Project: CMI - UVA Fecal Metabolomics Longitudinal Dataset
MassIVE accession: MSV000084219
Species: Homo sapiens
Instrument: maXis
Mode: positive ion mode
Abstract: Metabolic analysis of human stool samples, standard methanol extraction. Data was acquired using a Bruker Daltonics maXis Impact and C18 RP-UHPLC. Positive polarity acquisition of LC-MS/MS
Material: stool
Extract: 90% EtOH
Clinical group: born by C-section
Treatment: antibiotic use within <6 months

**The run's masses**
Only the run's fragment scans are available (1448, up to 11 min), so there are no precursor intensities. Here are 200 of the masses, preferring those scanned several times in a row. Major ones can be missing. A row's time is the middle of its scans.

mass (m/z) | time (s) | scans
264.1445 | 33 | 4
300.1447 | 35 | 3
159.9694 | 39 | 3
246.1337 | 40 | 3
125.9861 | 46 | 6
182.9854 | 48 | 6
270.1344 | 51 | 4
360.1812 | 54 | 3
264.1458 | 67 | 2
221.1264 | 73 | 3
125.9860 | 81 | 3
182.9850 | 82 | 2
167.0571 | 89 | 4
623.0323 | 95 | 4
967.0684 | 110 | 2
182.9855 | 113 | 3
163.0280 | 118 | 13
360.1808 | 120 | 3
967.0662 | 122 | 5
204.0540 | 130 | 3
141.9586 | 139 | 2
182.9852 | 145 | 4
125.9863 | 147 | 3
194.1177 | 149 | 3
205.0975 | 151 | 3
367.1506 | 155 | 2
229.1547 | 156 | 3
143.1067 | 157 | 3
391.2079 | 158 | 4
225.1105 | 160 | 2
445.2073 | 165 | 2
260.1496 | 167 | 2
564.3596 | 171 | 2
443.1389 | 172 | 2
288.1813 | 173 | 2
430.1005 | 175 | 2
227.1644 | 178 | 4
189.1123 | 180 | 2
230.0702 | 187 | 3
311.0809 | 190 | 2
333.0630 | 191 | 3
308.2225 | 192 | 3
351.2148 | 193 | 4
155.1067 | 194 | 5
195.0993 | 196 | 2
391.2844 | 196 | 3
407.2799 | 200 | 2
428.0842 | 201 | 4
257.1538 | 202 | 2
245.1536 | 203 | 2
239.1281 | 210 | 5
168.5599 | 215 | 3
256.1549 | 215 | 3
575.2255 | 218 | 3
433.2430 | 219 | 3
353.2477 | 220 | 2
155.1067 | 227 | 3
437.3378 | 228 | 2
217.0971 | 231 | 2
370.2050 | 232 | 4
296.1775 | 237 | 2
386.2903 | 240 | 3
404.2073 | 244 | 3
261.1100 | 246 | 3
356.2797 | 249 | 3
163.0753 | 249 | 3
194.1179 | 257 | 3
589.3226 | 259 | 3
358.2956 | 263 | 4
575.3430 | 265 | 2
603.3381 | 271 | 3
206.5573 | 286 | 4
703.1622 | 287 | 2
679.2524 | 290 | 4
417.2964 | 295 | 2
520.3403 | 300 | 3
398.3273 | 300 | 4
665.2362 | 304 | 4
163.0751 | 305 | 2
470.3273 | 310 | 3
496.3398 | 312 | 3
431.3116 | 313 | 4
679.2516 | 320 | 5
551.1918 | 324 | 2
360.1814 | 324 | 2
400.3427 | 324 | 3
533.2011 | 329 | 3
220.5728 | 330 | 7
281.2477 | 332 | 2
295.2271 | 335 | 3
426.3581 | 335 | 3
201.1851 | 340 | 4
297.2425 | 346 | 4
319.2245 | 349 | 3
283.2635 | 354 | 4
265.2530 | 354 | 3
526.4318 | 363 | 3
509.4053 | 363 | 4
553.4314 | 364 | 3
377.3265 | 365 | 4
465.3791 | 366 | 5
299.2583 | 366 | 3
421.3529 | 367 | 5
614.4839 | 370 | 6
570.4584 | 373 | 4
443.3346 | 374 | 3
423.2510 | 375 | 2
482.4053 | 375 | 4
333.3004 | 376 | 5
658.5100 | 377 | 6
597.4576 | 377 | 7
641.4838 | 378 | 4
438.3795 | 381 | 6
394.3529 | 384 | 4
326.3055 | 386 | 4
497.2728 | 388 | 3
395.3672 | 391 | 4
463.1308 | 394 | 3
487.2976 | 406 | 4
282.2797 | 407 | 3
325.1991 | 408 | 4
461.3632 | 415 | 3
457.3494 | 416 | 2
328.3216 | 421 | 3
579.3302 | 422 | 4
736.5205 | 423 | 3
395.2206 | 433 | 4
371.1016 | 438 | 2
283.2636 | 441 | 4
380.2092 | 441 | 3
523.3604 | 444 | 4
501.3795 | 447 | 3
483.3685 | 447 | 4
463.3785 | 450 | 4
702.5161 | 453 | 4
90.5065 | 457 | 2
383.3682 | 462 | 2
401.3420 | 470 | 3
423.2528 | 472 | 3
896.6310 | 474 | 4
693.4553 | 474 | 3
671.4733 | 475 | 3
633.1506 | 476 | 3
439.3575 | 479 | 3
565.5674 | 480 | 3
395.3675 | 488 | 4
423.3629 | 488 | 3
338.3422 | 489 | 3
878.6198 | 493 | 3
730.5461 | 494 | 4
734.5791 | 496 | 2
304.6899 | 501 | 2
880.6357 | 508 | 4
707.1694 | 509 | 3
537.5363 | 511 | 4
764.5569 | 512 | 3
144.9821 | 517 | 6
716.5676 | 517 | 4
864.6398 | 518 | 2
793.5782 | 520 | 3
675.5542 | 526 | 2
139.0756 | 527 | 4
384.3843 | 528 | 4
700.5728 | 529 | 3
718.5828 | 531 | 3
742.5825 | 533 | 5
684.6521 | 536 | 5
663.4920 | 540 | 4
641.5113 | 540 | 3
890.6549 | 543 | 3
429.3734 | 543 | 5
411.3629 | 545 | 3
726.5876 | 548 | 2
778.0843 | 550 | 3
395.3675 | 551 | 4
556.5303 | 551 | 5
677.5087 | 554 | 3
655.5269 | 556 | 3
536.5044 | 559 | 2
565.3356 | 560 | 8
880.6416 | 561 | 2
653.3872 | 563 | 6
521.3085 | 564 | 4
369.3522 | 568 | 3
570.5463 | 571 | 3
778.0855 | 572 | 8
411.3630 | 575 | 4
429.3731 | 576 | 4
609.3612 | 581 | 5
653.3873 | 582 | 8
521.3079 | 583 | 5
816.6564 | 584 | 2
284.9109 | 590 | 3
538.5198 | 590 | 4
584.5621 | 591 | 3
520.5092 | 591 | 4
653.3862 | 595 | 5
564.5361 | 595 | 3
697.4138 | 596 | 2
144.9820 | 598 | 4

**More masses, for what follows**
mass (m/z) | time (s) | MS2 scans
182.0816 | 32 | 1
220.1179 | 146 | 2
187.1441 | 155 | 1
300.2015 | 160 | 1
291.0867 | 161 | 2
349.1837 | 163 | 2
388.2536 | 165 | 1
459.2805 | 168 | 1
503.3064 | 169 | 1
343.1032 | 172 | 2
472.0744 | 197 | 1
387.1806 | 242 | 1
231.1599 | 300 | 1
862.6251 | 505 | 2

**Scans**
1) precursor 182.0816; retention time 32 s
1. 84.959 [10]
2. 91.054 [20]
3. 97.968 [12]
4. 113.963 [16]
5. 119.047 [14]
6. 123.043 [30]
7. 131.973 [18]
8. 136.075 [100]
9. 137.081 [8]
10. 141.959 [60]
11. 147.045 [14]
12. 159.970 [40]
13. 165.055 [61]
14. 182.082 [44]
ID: Likely Tyrosine, NC(Cc1ccc(O)cc1)C(=O)O (C9H11NO3, [M+H]+). Likely class: Carboxylic acids and derivatives. A better scan would help confirm this.
Peak formulas, by exact mass: m/z 182.082 C9H12NO3+ precursor; m/z 165.055 C9H9O3+; m/z 147.045 C9H7O2+; m/z 136.075 C8H10NO+ tyrosine immonium; m/z 123.043 C7H7O2+; m/z 91.054 C7H7+ benzyl/tropylium
Chance of each structure for C9H11NO3 [M+H]+: 0.86 Tyrosine, NC(Cc1ccc(O)cc1)C(=O)O; 0.14 something else

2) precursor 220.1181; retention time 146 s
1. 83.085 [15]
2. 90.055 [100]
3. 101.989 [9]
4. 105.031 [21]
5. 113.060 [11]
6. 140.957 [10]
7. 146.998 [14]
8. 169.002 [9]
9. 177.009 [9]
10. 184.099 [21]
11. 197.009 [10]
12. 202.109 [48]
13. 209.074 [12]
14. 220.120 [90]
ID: Tentatively pantothenic acid, CC(C)(CO)C(O)C(=O)NCCC(=O)O (C9H17NO5, [M+H]+).
Peak formulas, by exact mass: m/z 220.120 C9H18NO5+ precursor; m/z 202.109 C9H16NO4+; m/z 113.060 C6H9O2+; m/z 90.055 C3H8NO2+; m/z 83.085 C6H11+
Chance of each structure for C9H17NO5 [M+H]+: 0.58 pantothenic acid, CC(C)(CO)C(O)C(=O)NCCC(=O)O; 0.42 something else

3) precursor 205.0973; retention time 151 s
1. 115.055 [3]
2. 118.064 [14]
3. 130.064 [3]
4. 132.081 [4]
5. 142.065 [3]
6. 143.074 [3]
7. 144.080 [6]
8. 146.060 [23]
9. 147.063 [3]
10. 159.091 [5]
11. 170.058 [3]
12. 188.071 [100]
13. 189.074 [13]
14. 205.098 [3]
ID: C11H12N2O2, seen as [M+H]+. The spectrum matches Tryptophan, NC(Cc1c[nH]c2ccccc12)C(=O)O (MSI level 2). Ambiguous: O=C(O)CNCc1c[nH]c2ccccc12 fits too.
Peak formulas, by exact mass: m/z 205.098 C11H13N2O2+ precursor; m/z 188.071 C11H10NO2+; m/z 159.091 C10H11N2+; m/z 146.060 C9H8NO+; m/z 144.080 C10H10N+; m/z 142.065 C10H8N+; m/z 132.081 C9H10N+; m/z 118.064 C8H8N+; m/z 115.055 C9H7+

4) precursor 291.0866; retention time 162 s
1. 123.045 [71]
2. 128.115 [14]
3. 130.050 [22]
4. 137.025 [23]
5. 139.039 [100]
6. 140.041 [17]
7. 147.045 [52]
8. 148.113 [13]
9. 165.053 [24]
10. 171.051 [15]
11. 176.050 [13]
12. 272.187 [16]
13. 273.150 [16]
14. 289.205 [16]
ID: Tentatively epicatechin, Oc1cc(O)c2c(c1)OC(c1ccc(O)c(O)c1)C(O)C2 (C15H14O6, [M+H]+). Much of the strong signal is not assigned to this ion.

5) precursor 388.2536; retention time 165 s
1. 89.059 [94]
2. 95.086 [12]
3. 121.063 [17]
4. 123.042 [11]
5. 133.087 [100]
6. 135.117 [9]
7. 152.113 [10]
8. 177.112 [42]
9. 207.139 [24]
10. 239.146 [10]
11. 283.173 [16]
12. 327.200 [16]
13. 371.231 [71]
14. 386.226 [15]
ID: Likely Octaethylene glycol, OCCOCCOCCOCCOCCOCCOCCOCCO (C16H34O9, [M+NH4]+).

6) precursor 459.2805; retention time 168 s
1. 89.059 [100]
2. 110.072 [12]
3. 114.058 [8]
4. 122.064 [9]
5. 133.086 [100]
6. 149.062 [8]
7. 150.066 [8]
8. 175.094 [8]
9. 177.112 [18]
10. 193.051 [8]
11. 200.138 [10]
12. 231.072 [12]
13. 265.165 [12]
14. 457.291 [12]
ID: Likely decaethylene glycol, OCCOCCOCCOCCOCCOCCOCCOCCOCCOCCO (C20H42O11, [M+H]+). Likely class: Organooxygen compounds.
Peak formulas, by exact mass: m/z 265.165 C12H25O6+ (*CCOCCOCCOCCOCCOCCO); m/z 231.072 C6H15O9+; m/z 177.112 C8H17O4+ (*CCOCCOCCOCCO); m/z 133.086 C6H13O3+ (*CCOCCOCCO); m/z 89.059 C4H9O2+ (*CCOCCO)
Chance of each structure for C20H42O11 [M+H]+: 0.79 decaethylene glycol, OCCOCCOCCOCCOCCOCCOCCOCCOCCOCCO; 0.21 something else

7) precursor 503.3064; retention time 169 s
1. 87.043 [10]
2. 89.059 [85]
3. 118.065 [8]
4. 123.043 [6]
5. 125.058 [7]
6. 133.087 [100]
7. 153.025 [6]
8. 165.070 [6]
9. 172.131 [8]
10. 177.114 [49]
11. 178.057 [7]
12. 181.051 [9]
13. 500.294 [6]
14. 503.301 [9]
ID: Likely undecaethylene glycol, OCCOCCOCCOCCOCCOCCOCCOCCOCCOCCOCCO (C22H46O12, [M+H]+). Likely class: Organooxygen compounds.
Peak formulas, by exact mass: m/z 503.301 C22H47O12+ precursor; m/z 181.051 C9H9O4+; m/z 165.070 C13H9+; m/z 133.087 C6H13O3+ (*CCOCCOCCO); m/z 89.059 C4H9O2+ (*CCOCCO)
Chance of each structure for C22H46O12 [M+H]+: 0.83 undecaethylene glycol, OCCOCCOCCOCCOCCOCCOCCOCCOCCOCCOCCO; 0.17 something else

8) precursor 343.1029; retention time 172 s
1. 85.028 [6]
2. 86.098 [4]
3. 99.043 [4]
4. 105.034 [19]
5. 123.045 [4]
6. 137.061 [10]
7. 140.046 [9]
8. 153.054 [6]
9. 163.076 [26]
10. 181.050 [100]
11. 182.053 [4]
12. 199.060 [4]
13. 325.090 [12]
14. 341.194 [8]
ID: [M+H-H2O]+ of C15H20O10; a weak lead is COc1cc(C(=O)OCC2OC(O)C(O)C(O)C2O)cc(OC)c1O or something close to it. A better scan would help confirm this.
Peak formulas, by exact mass: m/z 181.050 C9H9O4+; m/z 163.076 C10H11O2+; m/z 105.034 C7H5O+; m/z 85.028 C4H5O2+
Chance of each structure for C15H20O10 [M+H-H2O]+: 0.28 COc1cc(C(=O)OCC2OC(O)C(O)C(O)C2O)cc(OC)c1O; 0.08 Benzoic acid + 1O, 2MeO, O-Hex, COc1cc(C(=O)OC2OC(CO)C(O)C(O)C2O)cc(OC)c1O; 0.07 Glucosyringic acid, COc1cc(C(=O)O)cc(OC)c1OC1OC(CO)C(O)C(O)C1O; 0.03 COc1cc(C(=O)OC2C(O)OC(CO)C(O)C2O)cc(OC)c1O; 0.54 something else

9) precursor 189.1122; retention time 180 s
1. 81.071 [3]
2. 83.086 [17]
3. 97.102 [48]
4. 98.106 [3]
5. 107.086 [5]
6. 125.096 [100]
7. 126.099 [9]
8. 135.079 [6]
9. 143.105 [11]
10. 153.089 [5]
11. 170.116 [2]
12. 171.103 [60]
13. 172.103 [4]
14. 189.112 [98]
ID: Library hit: Azelaic acid; C9H16O4; [M+H]+; O=C(O)CCCCCCCC(=O)O. Shorthand FA 9:1;O2. Class: Lipids and lipid-like molecules > Fatty Acyls.
Peak formulas, by exact mass: m/z 189.112 C9H17O4+ precursor; m/z 171.103 C9H15O3+; m/z 125.096 C8H13O+; m/z 107.086 C8H11+; m/z 97.102 C7H13+; m/z 83.086 C6H11+

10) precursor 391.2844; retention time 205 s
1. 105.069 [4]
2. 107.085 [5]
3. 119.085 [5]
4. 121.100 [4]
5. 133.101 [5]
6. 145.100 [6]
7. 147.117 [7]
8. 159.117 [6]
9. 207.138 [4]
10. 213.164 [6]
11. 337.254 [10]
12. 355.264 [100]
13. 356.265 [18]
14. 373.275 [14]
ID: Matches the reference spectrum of cholic acid. Formula C24H40O5, ion [M+H-H2O]+, structure CC(CCC(=O)O)C1CCC2C3C(O)CC4CC(O)CCC4(C)C3CC(O)C12C. The isomer Muricholic acid (CC(CCC(=O)O)C1CCC2C3C(O)C(O)C4CC(O)CCC4(C)C3CCC12C) fits about as well.
Peak formulas, by exact mass: m/z 373.275 C24H37O3+; m/z 355.264 C24H35O2+; m/z 213.164 C16H21+; m/z 207.138 C13H19O2+; m/z 159.117 C12H15+; m/z 147.117 C11H15+; m/z 145.100 C11H13+; m/z 133.101 C10H13+; m/z 121.100 C9H13+; m/z 107.085 C8H11+; m/z 105.069 C8H9+

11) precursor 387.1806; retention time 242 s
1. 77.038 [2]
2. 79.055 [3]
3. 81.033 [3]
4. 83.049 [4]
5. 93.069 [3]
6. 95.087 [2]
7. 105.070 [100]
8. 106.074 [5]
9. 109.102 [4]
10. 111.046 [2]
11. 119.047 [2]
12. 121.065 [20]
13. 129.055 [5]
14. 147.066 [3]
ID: Tentatively Cc1ccc(C2OC3COC(c4ccc(C)cc4)OC3C(C(O)CO)O2)cc1 (C22H26O6, [M+H]+).
Peak formulas, by exact mass: m/z 129.055 C6H9O3+; m/z 121.065 C8H9O+; m/z 105.070 C8H9+; m/z 83.049 C5H7O+
Chance of each structure for C22H26O6 [M+H]+: 0.50 Cc1ccc(C2OC3COC(c4ccc(C)cc4)OC3C(C(O)CO)O2)cc1; 0.05 Cc1ccc(C2OCC(C3OC(c4ccc(C)cc4)OC3C(O)CO)O2)cc1; 0.04 Cc1ccc(C2OCC(C(O)C(O)C3COC(c4ccc(C)cc4)O3)O2)cc1; 0.41 something else

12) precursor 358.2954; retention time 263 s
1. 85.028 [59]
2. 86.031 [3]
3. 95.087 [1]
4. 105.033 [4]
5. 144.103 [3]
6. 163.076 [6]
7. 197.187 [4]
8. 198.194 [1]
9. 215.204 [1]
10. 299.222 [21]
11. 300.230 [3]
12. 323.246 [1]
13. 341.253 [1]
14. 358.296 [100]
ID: Lipid: CAR 13:0 (C20H39NO4, [M+H]+).
Peak formulas, by exact mass: m/z 358.296 C20H40NO4+ precursor; m/z 299.222 C17H31O4+; m/z 163.076 C10H11O2+; m/z 105.033 C7H5O+; m/z 85.028 C4H5O2+

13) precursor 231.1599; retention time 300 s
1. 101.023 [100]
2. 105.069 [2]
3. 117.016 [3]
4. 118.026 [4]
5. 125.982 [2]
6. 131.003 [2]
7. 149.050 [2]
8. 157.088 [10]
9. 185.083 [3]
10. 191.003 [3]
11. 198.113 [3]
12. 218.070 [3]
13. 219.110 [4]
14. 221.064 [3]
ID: Likely Dibutyl succinate, CCCCOC(=O)CCC(=O)OCCCC (C12H22O4, [M+H]+). Likely class: Fatty Acyls. A better scan would help confirm this.
Peak formulas, by exact mass: m/z 101.023 C4H5O3+
Chance of each structure for C12H22O4 [M+H]+: 0.77 Dibutyl succinate, CCCCOC(=O)CCC(=O)OCCCC; 0.23 something else

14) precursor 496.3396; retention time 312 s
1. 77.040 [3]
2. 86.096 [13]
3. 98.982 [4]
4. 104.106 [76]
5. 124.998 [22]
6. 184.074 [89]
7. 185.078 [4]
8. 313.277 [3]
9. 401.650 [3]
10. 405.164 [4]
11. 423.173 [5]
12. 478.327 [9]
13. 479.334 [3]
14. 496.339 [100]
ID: Lipid: LPC 16:0 (C24H50NO7P, [M+H]+).
Peak formulas, by exact mass: m/z 496.339 C24H51NO7P+ precursor; m/z 184.074 C5H15NO4P+; m/z 104.106 C5H14NO+; m/z 86.096 C5H12N+

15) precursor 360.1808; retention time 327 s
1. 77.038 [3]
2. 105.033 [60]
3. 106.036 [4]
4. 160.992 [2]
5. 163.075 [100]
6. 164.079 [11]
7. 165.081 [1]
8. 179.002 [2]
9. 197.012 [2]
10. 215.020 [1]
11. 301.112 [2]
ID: Likely Di(propylene glycol) dibenzoate, CC(COCC(C)OC(=O)c1ccccc1)OC(=O)c1ccccc1 or a close isomer (C20H22O5, [M+NH4]+). Likely class: Benzene and substituted derivatives.
Peak formulas, by exact mass: m/z 163.075 C10H11O2+; m/z 105.033 C7H5O+
Chance of each structure for C20H22O5 [M+NH4]+: 0.31 Di(propylene glycol) dibenzoate, CC(COCC(C)OC(=O)c1ccccc1)OC(=O)c1ccccc1; 0.14 2-(2-benzoyloxypropoxy)propyl benzoate, CC(COC(=O)c1ccccc1)OCC(C)OC(=O)c1ccccc1; 0.06 2-(1-benzoyloxypropan-2-yloxy)propyl benzoate, CC(COC(=O)c1ccccc1)OC(C)COC(=O)c1ccccc1; 0.04 3-(3-benzoyloxypropoxy)propyl benzoate, O=C(OCCCOCCCOC(=O)c1ccccc1)c1ccccc1; 0.45 something else

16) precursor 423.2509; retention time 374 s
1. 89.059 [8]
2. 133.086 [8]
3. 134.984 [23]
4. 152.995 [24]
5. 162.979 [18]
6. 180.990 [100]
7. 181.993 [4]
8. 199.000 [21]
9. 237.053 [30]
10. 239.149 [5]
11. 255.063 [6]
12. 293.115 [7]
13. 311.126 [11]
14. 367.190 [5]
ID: Likely dibutyl 2-dibutoxyphosphorylbutanedioate, CCCCOC(=O)CC(C(=O)OCCCC)P(=O)(OCCCC)OCCCC (C20H39O7P, [M+H]+).
Peak formulas, by exact mass: m/z 367.190 C16H32O7P+; m/z 311.126 C12H24O7P+; m/z 293.115 C12H22O6P+; m/z 255.063 C8H16O7P+; m/z 237.053 C8H14O6P+; m/z 199.000 C4H8O7P+; m/z 180.990 C4H6O6P+; m/z 162.979 C4H4O5P+; m/z 152.995 C3H6O5P+; m/z 134.984 C3H4O4P+; m/z 133.086 C6H13O3+; m/z 89.059 C4H9O2+
Chance of each structure for C20H39O7P [M+H]+: 0.76 dibutyl 2-dibutoxyphosphorylbutanedioate, CCCCOC(=O)CC(C(=O)OCCCC)P(=O)(OCCCC)OCCCC; 0.24 something else

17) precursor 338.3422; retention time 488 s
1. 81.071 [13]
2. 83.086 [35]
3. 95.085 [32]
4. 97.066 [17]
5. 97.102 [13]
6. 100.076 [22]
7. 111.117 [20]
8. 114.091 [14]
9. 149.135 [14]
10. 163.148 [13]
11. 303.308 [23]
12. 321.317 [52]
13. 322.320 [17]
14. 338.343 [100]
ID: Probably FA 22:1 amide, C22H43NO, as [M+H]+.
Peak formulas, by exact mass: m/z 338.343 C22H44NO+ precursor; m/z 321.317 C22H41O+; m/z 163.148 C12H19+; m/z 114.091 C6H12NO+; m/z 111.117 C8H15+; m/z 100.076 C5H10NO+; m/z 97.102 C7H13+; m/z 97.066 C6H9O+; m/z 95.085 C7H11+; m/z 83.086 C6H11+

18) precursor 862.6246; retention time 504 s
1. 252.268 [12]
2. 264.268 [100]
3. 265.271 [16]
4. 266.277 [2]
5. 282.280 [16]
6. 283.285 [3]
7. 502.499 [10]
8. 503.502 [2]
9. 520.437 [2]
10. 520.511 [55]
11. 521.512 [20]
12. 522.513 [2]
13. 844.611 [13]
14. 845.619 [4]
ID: [M+H]+ of Hex2Cer 18:1;O2/16:0, C46H87NO13; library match, given at the level the spectrum supports. (dihexosylceramide).
Peak formulas, by exact mass: m/z 520.511 C34H66NO2+; m/z 502.499 C34H64NO+; m/z 282.280 C18H36NO+; m/z 264.268 C18H34N+; m/z 252.268 C17H34N+

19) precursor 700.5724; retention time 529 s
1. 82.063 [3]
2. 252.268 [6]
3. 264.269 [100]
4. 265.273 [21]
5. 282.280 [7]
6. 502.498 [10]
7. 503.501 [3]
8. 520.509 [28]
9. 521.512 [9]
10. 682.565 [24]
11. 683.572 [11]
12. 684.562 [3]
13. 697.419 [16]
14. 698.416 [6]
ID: Level 3: HexCer 18:1;O2/16:0 | C40H77NO8 | [M+H]+.
Peak formulas, by exact mass: m/z 682.565 C40H76NO7+; m/z 520.509 C34H66NO2+; m/z 502.498 C34H64NO+; m/z 282.280 C18H36NO+; m/z 264.269 C18H34N+; m/z 252.268 C17H34N+

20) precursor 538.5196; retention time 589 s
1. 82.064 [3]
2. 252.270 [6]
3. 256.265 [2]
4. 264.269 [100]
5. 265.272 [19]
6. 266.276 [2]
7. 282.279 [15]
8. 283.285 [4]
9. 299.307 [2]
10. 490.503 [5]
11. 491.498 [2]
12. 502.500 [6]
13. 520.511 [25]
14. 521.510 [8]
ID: Level 3: Cer 18:1;O2/16:0 | C34H67NO3 | [M+H]+.
Peak formulas, by exact mass: m/z 520.511 C34H66NO2+; m/z 502.500 C34H64NO+; m/z 282.279 C18H36NO+; m/z 264.269 C18H34N+

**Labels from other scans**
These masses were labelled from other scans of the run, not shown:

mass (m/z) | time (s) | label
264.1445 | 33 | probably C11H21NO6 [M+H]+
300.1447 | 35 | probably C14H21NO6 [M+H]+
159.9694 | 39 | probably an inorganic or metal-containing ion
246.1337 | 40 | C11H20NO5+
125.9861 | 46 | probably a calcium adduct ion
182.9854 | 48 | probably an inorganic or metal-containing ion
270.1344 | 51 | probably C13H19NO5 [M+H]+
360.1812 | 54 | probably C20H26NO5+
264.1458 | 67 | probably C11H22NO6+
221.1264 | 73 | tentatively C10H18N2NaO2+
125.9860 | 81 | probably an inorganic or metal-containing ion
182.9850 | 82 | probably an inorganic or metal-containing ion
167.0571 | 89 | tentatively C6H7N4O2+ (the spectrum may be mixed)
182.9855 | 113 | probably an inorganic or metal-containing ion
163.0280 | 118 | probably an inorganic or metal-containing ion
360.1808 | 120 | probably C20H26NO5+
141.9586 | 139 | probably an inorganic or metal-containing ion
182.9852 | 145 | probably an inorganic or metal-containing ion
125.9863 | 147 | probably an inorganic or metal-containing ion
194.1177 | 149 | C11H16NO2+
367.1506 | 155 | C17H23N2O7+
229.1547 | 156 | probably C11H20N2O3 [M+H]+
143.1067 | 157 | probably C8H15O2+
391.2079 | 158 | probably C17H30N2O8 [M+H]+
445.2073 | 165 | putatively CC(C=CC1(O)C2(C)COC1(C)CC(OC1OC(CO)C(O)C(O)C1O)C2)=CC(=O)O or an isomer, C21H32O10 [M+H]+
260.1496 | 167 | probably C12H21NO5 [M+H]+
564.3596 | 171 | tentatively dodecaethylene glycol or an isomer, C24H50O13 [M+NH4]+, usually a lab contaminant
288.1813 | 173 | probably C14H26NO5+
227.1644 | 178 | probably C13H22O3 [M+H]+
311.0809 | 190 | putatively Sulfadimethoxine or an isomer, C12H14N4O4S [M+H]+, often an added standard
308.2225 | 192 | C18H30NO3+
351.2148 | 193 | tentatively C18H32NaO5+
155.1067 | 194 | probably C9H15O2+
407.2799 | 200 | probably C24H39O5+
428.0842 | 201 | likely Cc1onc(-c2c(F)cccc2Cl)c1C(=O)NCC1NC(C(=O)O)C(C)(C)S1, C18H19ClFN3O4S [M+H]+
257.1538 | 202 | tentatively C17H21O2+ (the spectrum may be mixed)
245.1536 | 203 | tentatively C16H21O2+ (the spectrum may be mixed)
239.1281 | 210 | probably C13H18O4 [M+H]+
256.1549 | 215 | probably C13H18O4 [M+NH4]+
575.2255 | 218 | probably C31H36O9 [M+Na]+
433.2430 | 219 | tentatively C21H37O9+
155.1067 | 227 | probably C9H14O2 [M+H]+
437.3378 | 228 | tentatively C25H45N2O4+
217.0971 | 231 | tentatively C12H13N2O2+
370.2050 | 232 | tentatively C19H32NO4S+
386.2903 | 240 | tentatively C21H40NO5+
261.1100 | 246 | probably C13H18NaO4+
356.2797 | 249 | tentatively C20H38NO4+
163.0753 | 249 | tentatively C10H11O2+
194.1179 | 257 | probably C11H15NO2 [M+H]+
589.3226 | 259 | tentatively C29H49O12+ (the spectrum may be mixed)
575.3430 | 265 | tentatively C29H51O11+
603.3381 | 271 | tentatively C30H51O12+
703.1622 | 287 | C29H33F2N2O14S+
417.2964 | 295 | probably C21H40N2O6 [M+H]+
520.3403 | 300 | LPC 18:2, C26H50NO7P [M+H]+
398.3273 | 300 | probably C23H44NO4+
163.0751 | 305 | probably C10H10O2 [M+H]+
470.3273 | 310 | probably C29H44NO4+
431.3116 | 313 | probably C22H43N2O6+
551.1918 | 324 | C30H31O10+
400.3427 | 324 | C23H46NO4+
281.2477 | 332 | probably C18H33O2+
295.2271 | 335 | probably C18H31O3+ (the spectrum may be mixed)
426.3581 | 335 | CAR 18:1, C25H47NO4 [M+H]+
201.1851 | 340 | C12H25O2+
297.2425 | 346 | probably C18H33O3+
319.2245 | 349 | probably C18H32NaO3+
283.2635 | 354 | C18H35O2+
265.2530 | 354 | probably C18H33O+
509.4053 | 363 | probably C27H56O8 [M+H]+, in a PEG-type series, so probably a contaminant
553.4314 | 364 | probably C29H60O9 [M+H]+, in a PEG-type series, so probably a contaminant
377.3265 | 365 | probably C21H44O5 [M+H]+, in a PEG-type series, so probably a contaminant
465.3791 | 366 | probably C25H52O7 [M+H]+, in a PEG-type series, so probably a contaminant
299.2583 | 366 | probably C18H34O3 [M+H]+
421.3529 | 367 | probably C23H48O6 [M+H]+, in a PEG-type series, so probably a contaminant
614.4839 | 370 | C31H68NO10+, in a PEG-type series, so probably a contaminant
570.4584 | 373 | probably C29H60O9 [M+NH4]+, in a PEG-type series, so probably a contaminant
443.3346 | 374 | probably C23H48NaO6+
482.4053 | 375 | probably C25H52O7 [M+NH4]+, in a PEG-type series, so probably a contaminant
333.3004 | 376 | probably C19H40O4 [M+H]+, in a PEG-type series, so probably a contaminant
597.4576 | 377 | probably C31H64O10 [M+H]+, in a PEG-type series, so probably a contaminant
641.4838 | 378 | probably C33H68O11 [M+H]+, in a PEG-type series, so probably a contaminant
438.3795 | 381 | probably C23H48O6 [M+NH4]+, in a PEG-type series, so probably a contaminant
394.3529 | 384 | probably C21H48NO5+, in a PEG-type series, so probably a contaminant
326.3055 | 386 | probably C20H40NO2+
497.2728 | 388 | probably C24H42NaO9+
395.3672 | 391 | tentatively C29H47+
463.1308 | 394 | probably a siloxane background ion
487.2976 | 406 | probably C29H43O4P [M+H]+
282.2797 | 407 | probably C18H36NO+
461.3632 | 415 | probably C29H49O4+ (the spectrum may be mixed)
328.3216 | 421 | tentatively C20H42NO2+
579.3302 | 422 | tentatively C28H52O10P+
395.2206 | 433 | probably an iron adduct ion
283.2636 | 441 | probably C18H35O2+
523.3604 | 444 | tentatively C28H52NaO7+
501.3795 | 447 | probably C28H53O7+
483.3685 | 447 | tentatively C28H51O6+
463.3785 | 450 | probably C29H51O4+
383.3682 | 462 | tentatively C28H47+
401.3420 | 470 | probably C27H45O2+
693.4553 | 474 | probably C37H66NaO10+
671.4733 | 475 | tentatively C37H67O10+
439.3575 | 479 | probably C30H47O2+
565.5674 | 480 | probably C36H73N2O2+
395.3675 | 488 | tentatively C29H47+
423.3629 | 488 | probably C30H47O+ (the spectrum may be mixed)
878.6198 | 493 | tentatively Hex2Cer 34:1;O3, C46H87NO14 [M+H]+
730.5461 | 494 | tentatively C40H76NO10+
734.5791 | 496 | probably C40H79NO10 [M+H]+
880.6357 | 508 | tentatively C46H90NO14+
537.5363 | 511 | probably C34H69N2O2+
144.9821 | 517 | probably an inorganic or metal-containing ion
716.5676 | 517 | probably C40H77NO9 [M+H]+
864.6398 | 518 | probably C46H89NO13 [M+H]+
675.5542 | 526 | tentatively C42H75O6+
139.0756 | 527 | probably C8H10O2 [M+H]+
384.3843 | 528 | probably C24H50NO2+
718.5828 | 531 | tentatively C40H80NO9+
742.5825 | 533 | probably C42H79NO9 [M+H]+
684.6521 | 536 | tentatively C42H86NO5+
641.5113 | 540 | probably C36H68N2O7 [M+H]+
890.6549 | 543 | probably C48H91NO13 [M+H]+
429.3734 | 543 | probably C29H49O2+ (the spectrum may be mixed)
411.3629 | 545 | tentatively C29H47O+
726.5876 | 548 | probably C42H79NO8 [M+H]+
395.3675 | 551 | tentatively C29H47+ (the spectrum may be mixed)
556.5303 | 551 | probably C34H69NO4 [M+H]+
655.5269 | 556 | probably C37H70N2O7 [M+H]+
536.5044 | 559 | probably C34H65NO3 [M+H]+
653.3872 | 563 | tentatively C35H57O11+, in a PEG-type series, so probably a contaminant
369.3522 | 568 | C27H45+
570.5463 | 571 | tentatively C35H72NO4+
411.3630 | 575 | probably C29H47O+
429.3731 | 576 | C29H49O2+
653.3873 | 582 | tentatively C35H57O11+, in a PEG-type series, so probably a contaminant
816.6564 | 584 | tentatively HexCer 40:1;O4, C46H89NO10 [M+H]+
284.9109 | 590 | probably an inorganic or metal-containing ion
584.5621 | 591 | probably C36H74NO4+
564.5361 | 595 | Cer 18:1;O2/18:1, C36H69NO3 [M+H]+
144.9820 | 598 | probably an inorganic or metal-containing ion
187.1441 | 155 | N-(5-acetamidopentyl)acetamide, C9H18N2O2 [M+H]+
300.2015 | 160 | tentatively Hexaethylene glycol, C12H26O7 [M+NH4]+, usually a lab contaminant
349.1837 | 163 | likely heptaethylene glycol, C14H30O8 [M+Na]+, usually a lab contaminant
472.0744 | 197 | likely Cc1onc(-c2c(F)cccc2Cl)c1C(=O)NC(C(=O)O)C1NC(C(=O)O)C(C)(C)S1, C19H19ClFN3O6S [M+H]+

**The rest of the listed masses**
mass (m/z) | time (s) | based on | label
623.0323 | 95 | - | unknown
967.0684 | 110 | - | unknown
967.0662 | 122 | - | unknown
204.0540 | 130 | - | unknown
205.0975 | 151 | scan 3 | putatively Tryptophan or an isomer, C11H12N2O2 [M+H]+
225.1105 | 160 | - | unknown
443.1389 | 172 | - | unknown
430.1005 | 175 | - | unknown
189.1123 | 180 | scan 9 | putatively Azelaic acid, C9H16O4 [M+H]+
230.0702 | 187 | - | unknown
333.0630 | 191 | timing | probably [M+Na]+ of the molecule that gives 311.0809 (putatively Sulfadimethoxine or an isomer), often an added standard
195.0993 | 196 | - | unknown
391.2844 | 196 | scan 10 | putatively cholic acid or an isomer, C24H40O5 [M+H-H2O]+
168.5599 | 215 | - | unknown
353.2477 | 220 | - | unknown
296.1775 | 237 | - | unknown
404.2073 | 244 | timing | probably [M+NH4]+ of the molecule that gives 387.1806 (C22H26O6)
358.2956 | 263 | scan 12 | CAR 13:0, C20H39NO4 [M+H]+
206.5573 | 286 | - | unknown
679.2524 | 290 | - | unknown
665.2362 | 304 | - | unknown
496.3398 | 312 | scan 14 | LPC 16:0, C24H50NO7P [M+H]+
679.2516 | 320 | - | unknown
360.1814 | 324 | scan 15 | likely Di(propylene glycol) dibenzoate or an isomer, C20H22O5 [M+NH4]+, usually a lab contaminant
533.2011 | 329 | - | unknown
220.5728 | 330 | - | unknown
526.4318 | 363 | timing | probably [M+NH4]+ of the molecule that gives 509.4053 (C27H56O8), in a PEG-type series, so probably a contaminant
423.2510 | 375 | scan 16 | likely dibutyl 2-dibutoxyphosphorylbutanedioate, C20H39O7P [M+H]+, usually a lab contaminant
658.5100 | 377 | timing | probably [M+NH4]+ of the molecule that gives 641.4838 (C33H68O11), in a PEG-type series, so probably a contaminant
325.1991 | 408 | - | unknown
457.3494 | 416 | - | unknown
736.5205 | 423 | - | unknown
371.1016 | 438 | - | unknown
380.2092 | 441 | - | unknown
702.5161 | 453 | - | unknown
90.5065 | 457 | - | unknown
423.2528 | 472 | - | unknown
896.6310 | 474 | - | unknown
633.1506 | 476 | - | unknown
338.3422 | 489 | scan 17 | likely FA 22:1 amide, C22H43NO [M+H]+, usually a lab contaminant
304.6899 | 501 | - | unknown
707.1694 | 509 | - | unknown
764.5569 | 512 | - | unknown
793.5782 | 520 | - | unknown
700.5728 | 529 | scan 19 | HexCer 18:1;O2/16:0, C40H77NO8 [M+H]+
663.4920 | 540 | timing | probably [M+Na]+ of the molecule that gives 641.5113 (C36H68N2O7)
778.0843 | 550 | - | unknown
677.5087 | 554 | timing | probably [M+Na]+ of the molecule that gives 655.5269 (C37H70N2O7)
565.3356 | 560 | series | probably an ethoxylated polymer, in a series with steps of C2H4O
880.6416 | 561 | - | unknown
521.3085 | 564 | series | probably an ethoxylated polymer, in a series with steps of C2H4O
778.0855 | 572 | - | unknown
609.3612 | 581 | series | probably an ethoxylated polymer, in a series with steps of C2H4O
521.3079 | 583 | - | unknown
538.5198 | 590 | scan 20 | Cer 18:1;O2/16:0, C34H67NO3 [M+H]+
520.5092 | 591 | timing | probably [M+H-H2O]+ of the molecule that gives 538.5198 (Cer 18:1;O2/16:0)
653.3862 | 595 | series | probably an ethoxylated polymer, in a series with steps of C2H4O
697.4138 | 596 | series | probably an ethoxylated polymer, in a series with steps of C2H4O
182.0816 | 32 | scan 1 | likely Tyrosine, C9H11NO3 [M+H]+
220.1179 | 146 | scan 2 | tentatively pantothenic acid, C9H17NO5 [M+H]+
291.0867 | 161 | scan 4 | tentatively epicatechin, C15H14O6 [M+H]+ (the spectrum may be mixed)
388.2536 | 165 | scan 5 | likely Octaethylene glycol, C16H34O9 [M+NH4]+, usually a lab contaminant
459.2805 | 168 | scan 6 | likely decaethylene glycol, C20H42O11 [M+H]+, usually a lab contaminant
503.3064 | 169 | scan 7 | likely undecaethylene glycol, C22H46O12 [M+H]+, usually a lab contaminant
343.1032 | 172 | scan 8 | tentatively COc1cc(C(=O)OCC2OC(O)C(O)C(O)C2O)cc(OC)c1O or an isomer, C15H20O10 [M+H-H2O]+
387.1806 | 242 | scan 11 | tentatively Cc1ccc(C2OC3COC(c4ccc(C)cc4)OC3C(C(O)CO)O2)cc1, C22H26O6 [M+H]+
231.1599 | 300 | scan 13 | likely Dibutyl succinate, C12H22O4 [M+H]+, usually a lab contaminant
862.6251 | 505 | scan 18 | putatively Hex2Cer 18:1;O2/16:0, C46H87NO13 [M+H]+

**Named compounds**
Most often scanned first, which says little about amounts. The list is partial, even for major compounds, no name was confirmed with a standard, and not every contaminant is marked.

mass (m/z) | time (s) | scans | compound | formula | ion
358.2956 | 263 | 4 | CAR 13:0 | C20H39NO4 | [M+H]+
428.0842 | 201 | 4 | likely Cc1onc(-c2c(F)cccc2Cl)c1C(=O)NCC1NC(C(=O)O)C(C)(C)S1 | C18H19ClFN3O4S | [M+H]+
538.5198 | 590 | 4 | Cer 18:1;O2/16:0 | C34H67NO3 | [M+H]+
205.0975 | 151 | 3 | putatively Tryptophan or an isomer | C11H12N2O2 | [M+H]+
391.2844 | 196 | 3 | putatively cholic acid or an isomer | C24H40O5 | [M+H-H2O]+
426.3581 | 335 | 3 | CAR 18:1 | C25H47NO4 | [M+H]+
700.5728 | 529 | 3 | HexCer 18:1;O2/16:0 | C40H77NO8 | [M+H]+
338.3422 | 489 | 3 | likely FA 22:1 amide, usually a lab contaminant | C22H43NO | [M+H]+
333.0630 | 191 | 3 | putatively Sulfadimethoxine or an isomer, often an added standard | C12H14N4O4S | probably [M+Na]+
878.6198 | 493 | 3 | tentatively Hex2Cer 34:1;O3 | C46H87NO14 | [M+H]+
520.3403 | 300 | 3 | LPC 18:2 | C26H50NO7P | [M+H]+
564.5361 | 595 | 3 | Cer 18:1;O2/18:1 | C36H69NO3 | [M+H]+
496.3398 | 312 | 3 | LPC 16:0 | C24H50NO7P | [M+H]+
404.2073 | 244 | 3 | tentatively Cc1ccc(C2OC3COC(c4ccc(C)cc4)OC3C(C(O)CO)O2)cc1 | C22H26O6 | probably [M+NH4]+
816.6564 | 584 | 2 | tentatively HexCer 40:1;O4 | C46H89NO10 | [M+H]+
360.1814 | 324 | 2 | likely Di(propylene glycol) dibenzoate or an isomer, usually a lab contaminant | C20H22O5 | [M+NH4]+
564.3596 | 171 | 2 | tentatively dodecaethylene glycol or an isomer, usually a lab contaminant | C24H50O13 | [M+NH4]+
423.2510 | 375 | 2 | likely dibutyl 2-dibutoxyphosphorylbutanedioate, usually a lab contaminant | C20H39O7P | [M+H]+
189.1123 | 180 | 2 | putatively Azelaic acid | C9H16O4 | [M+H]+
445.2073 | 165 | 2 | putatively CC(C=CC1(O)C2(C)COC1(C)CC(OC1OC(CO)C(O)C(O)C1O)C2)=CC(=O)O or an isomer | C21H32O10 | [M+H]+
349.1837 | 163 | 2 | likely heptaethylene glycol, usually a lab contaminant | C14H30O8 | [M+Na]+
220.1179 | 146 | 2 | tentatively pantothenic acid | C9H17NO5 | [M+H]+
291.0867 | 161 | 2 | tentatively epicatechin (the spectrum may be mixed) | C15H14O6 | [M+H]+
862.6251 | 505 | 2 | putatively Hex2Cer 18:1;O2/16:0 | C46H87NO13 | [M+H]+
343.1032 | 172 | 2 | tentatively COc1cc(C(=O)OCC2OC(O)C(O)C(O)C2O)cc(OC)c1O or an isomer | C15H20O10 | [M+H-H2O]+
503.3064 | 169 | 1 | likely undecaethylene glycol, usually a lab contaminant | C22H46O12 | [M+H]+
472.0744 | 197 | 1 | likely Cc1onc(-c2c(F)cccc2Cl)c1C(=O)NC(C(=O)O)C1NC(C(=O)O)C(C)(C)S1 | C19H19ClFN3O6S | [M+H]+
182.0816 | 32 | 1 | likely Tyrosine | C9H11NO3 | [M+H]+
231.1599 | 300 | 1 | likely Dibutyl succinate, usually a lab contaminant | C12H22O4 | [M+H]+
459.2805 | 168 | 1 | likely decaethylene glycol, usually a lab contaminant | C20H42O11 | [M+H]+
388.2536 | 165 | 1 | likely Octaethylene glycol, usually a lab contaminant | C16H34O9 | [M+NH4]+
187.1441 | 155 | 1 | N-(5-acetamidopentyl)acetamide | C9H18N2O2 | [M+H]+
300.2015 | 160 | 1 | tentatively Hexaethylene glycol, usually a lab contaminant | C12H26O7 | [M+NH4]+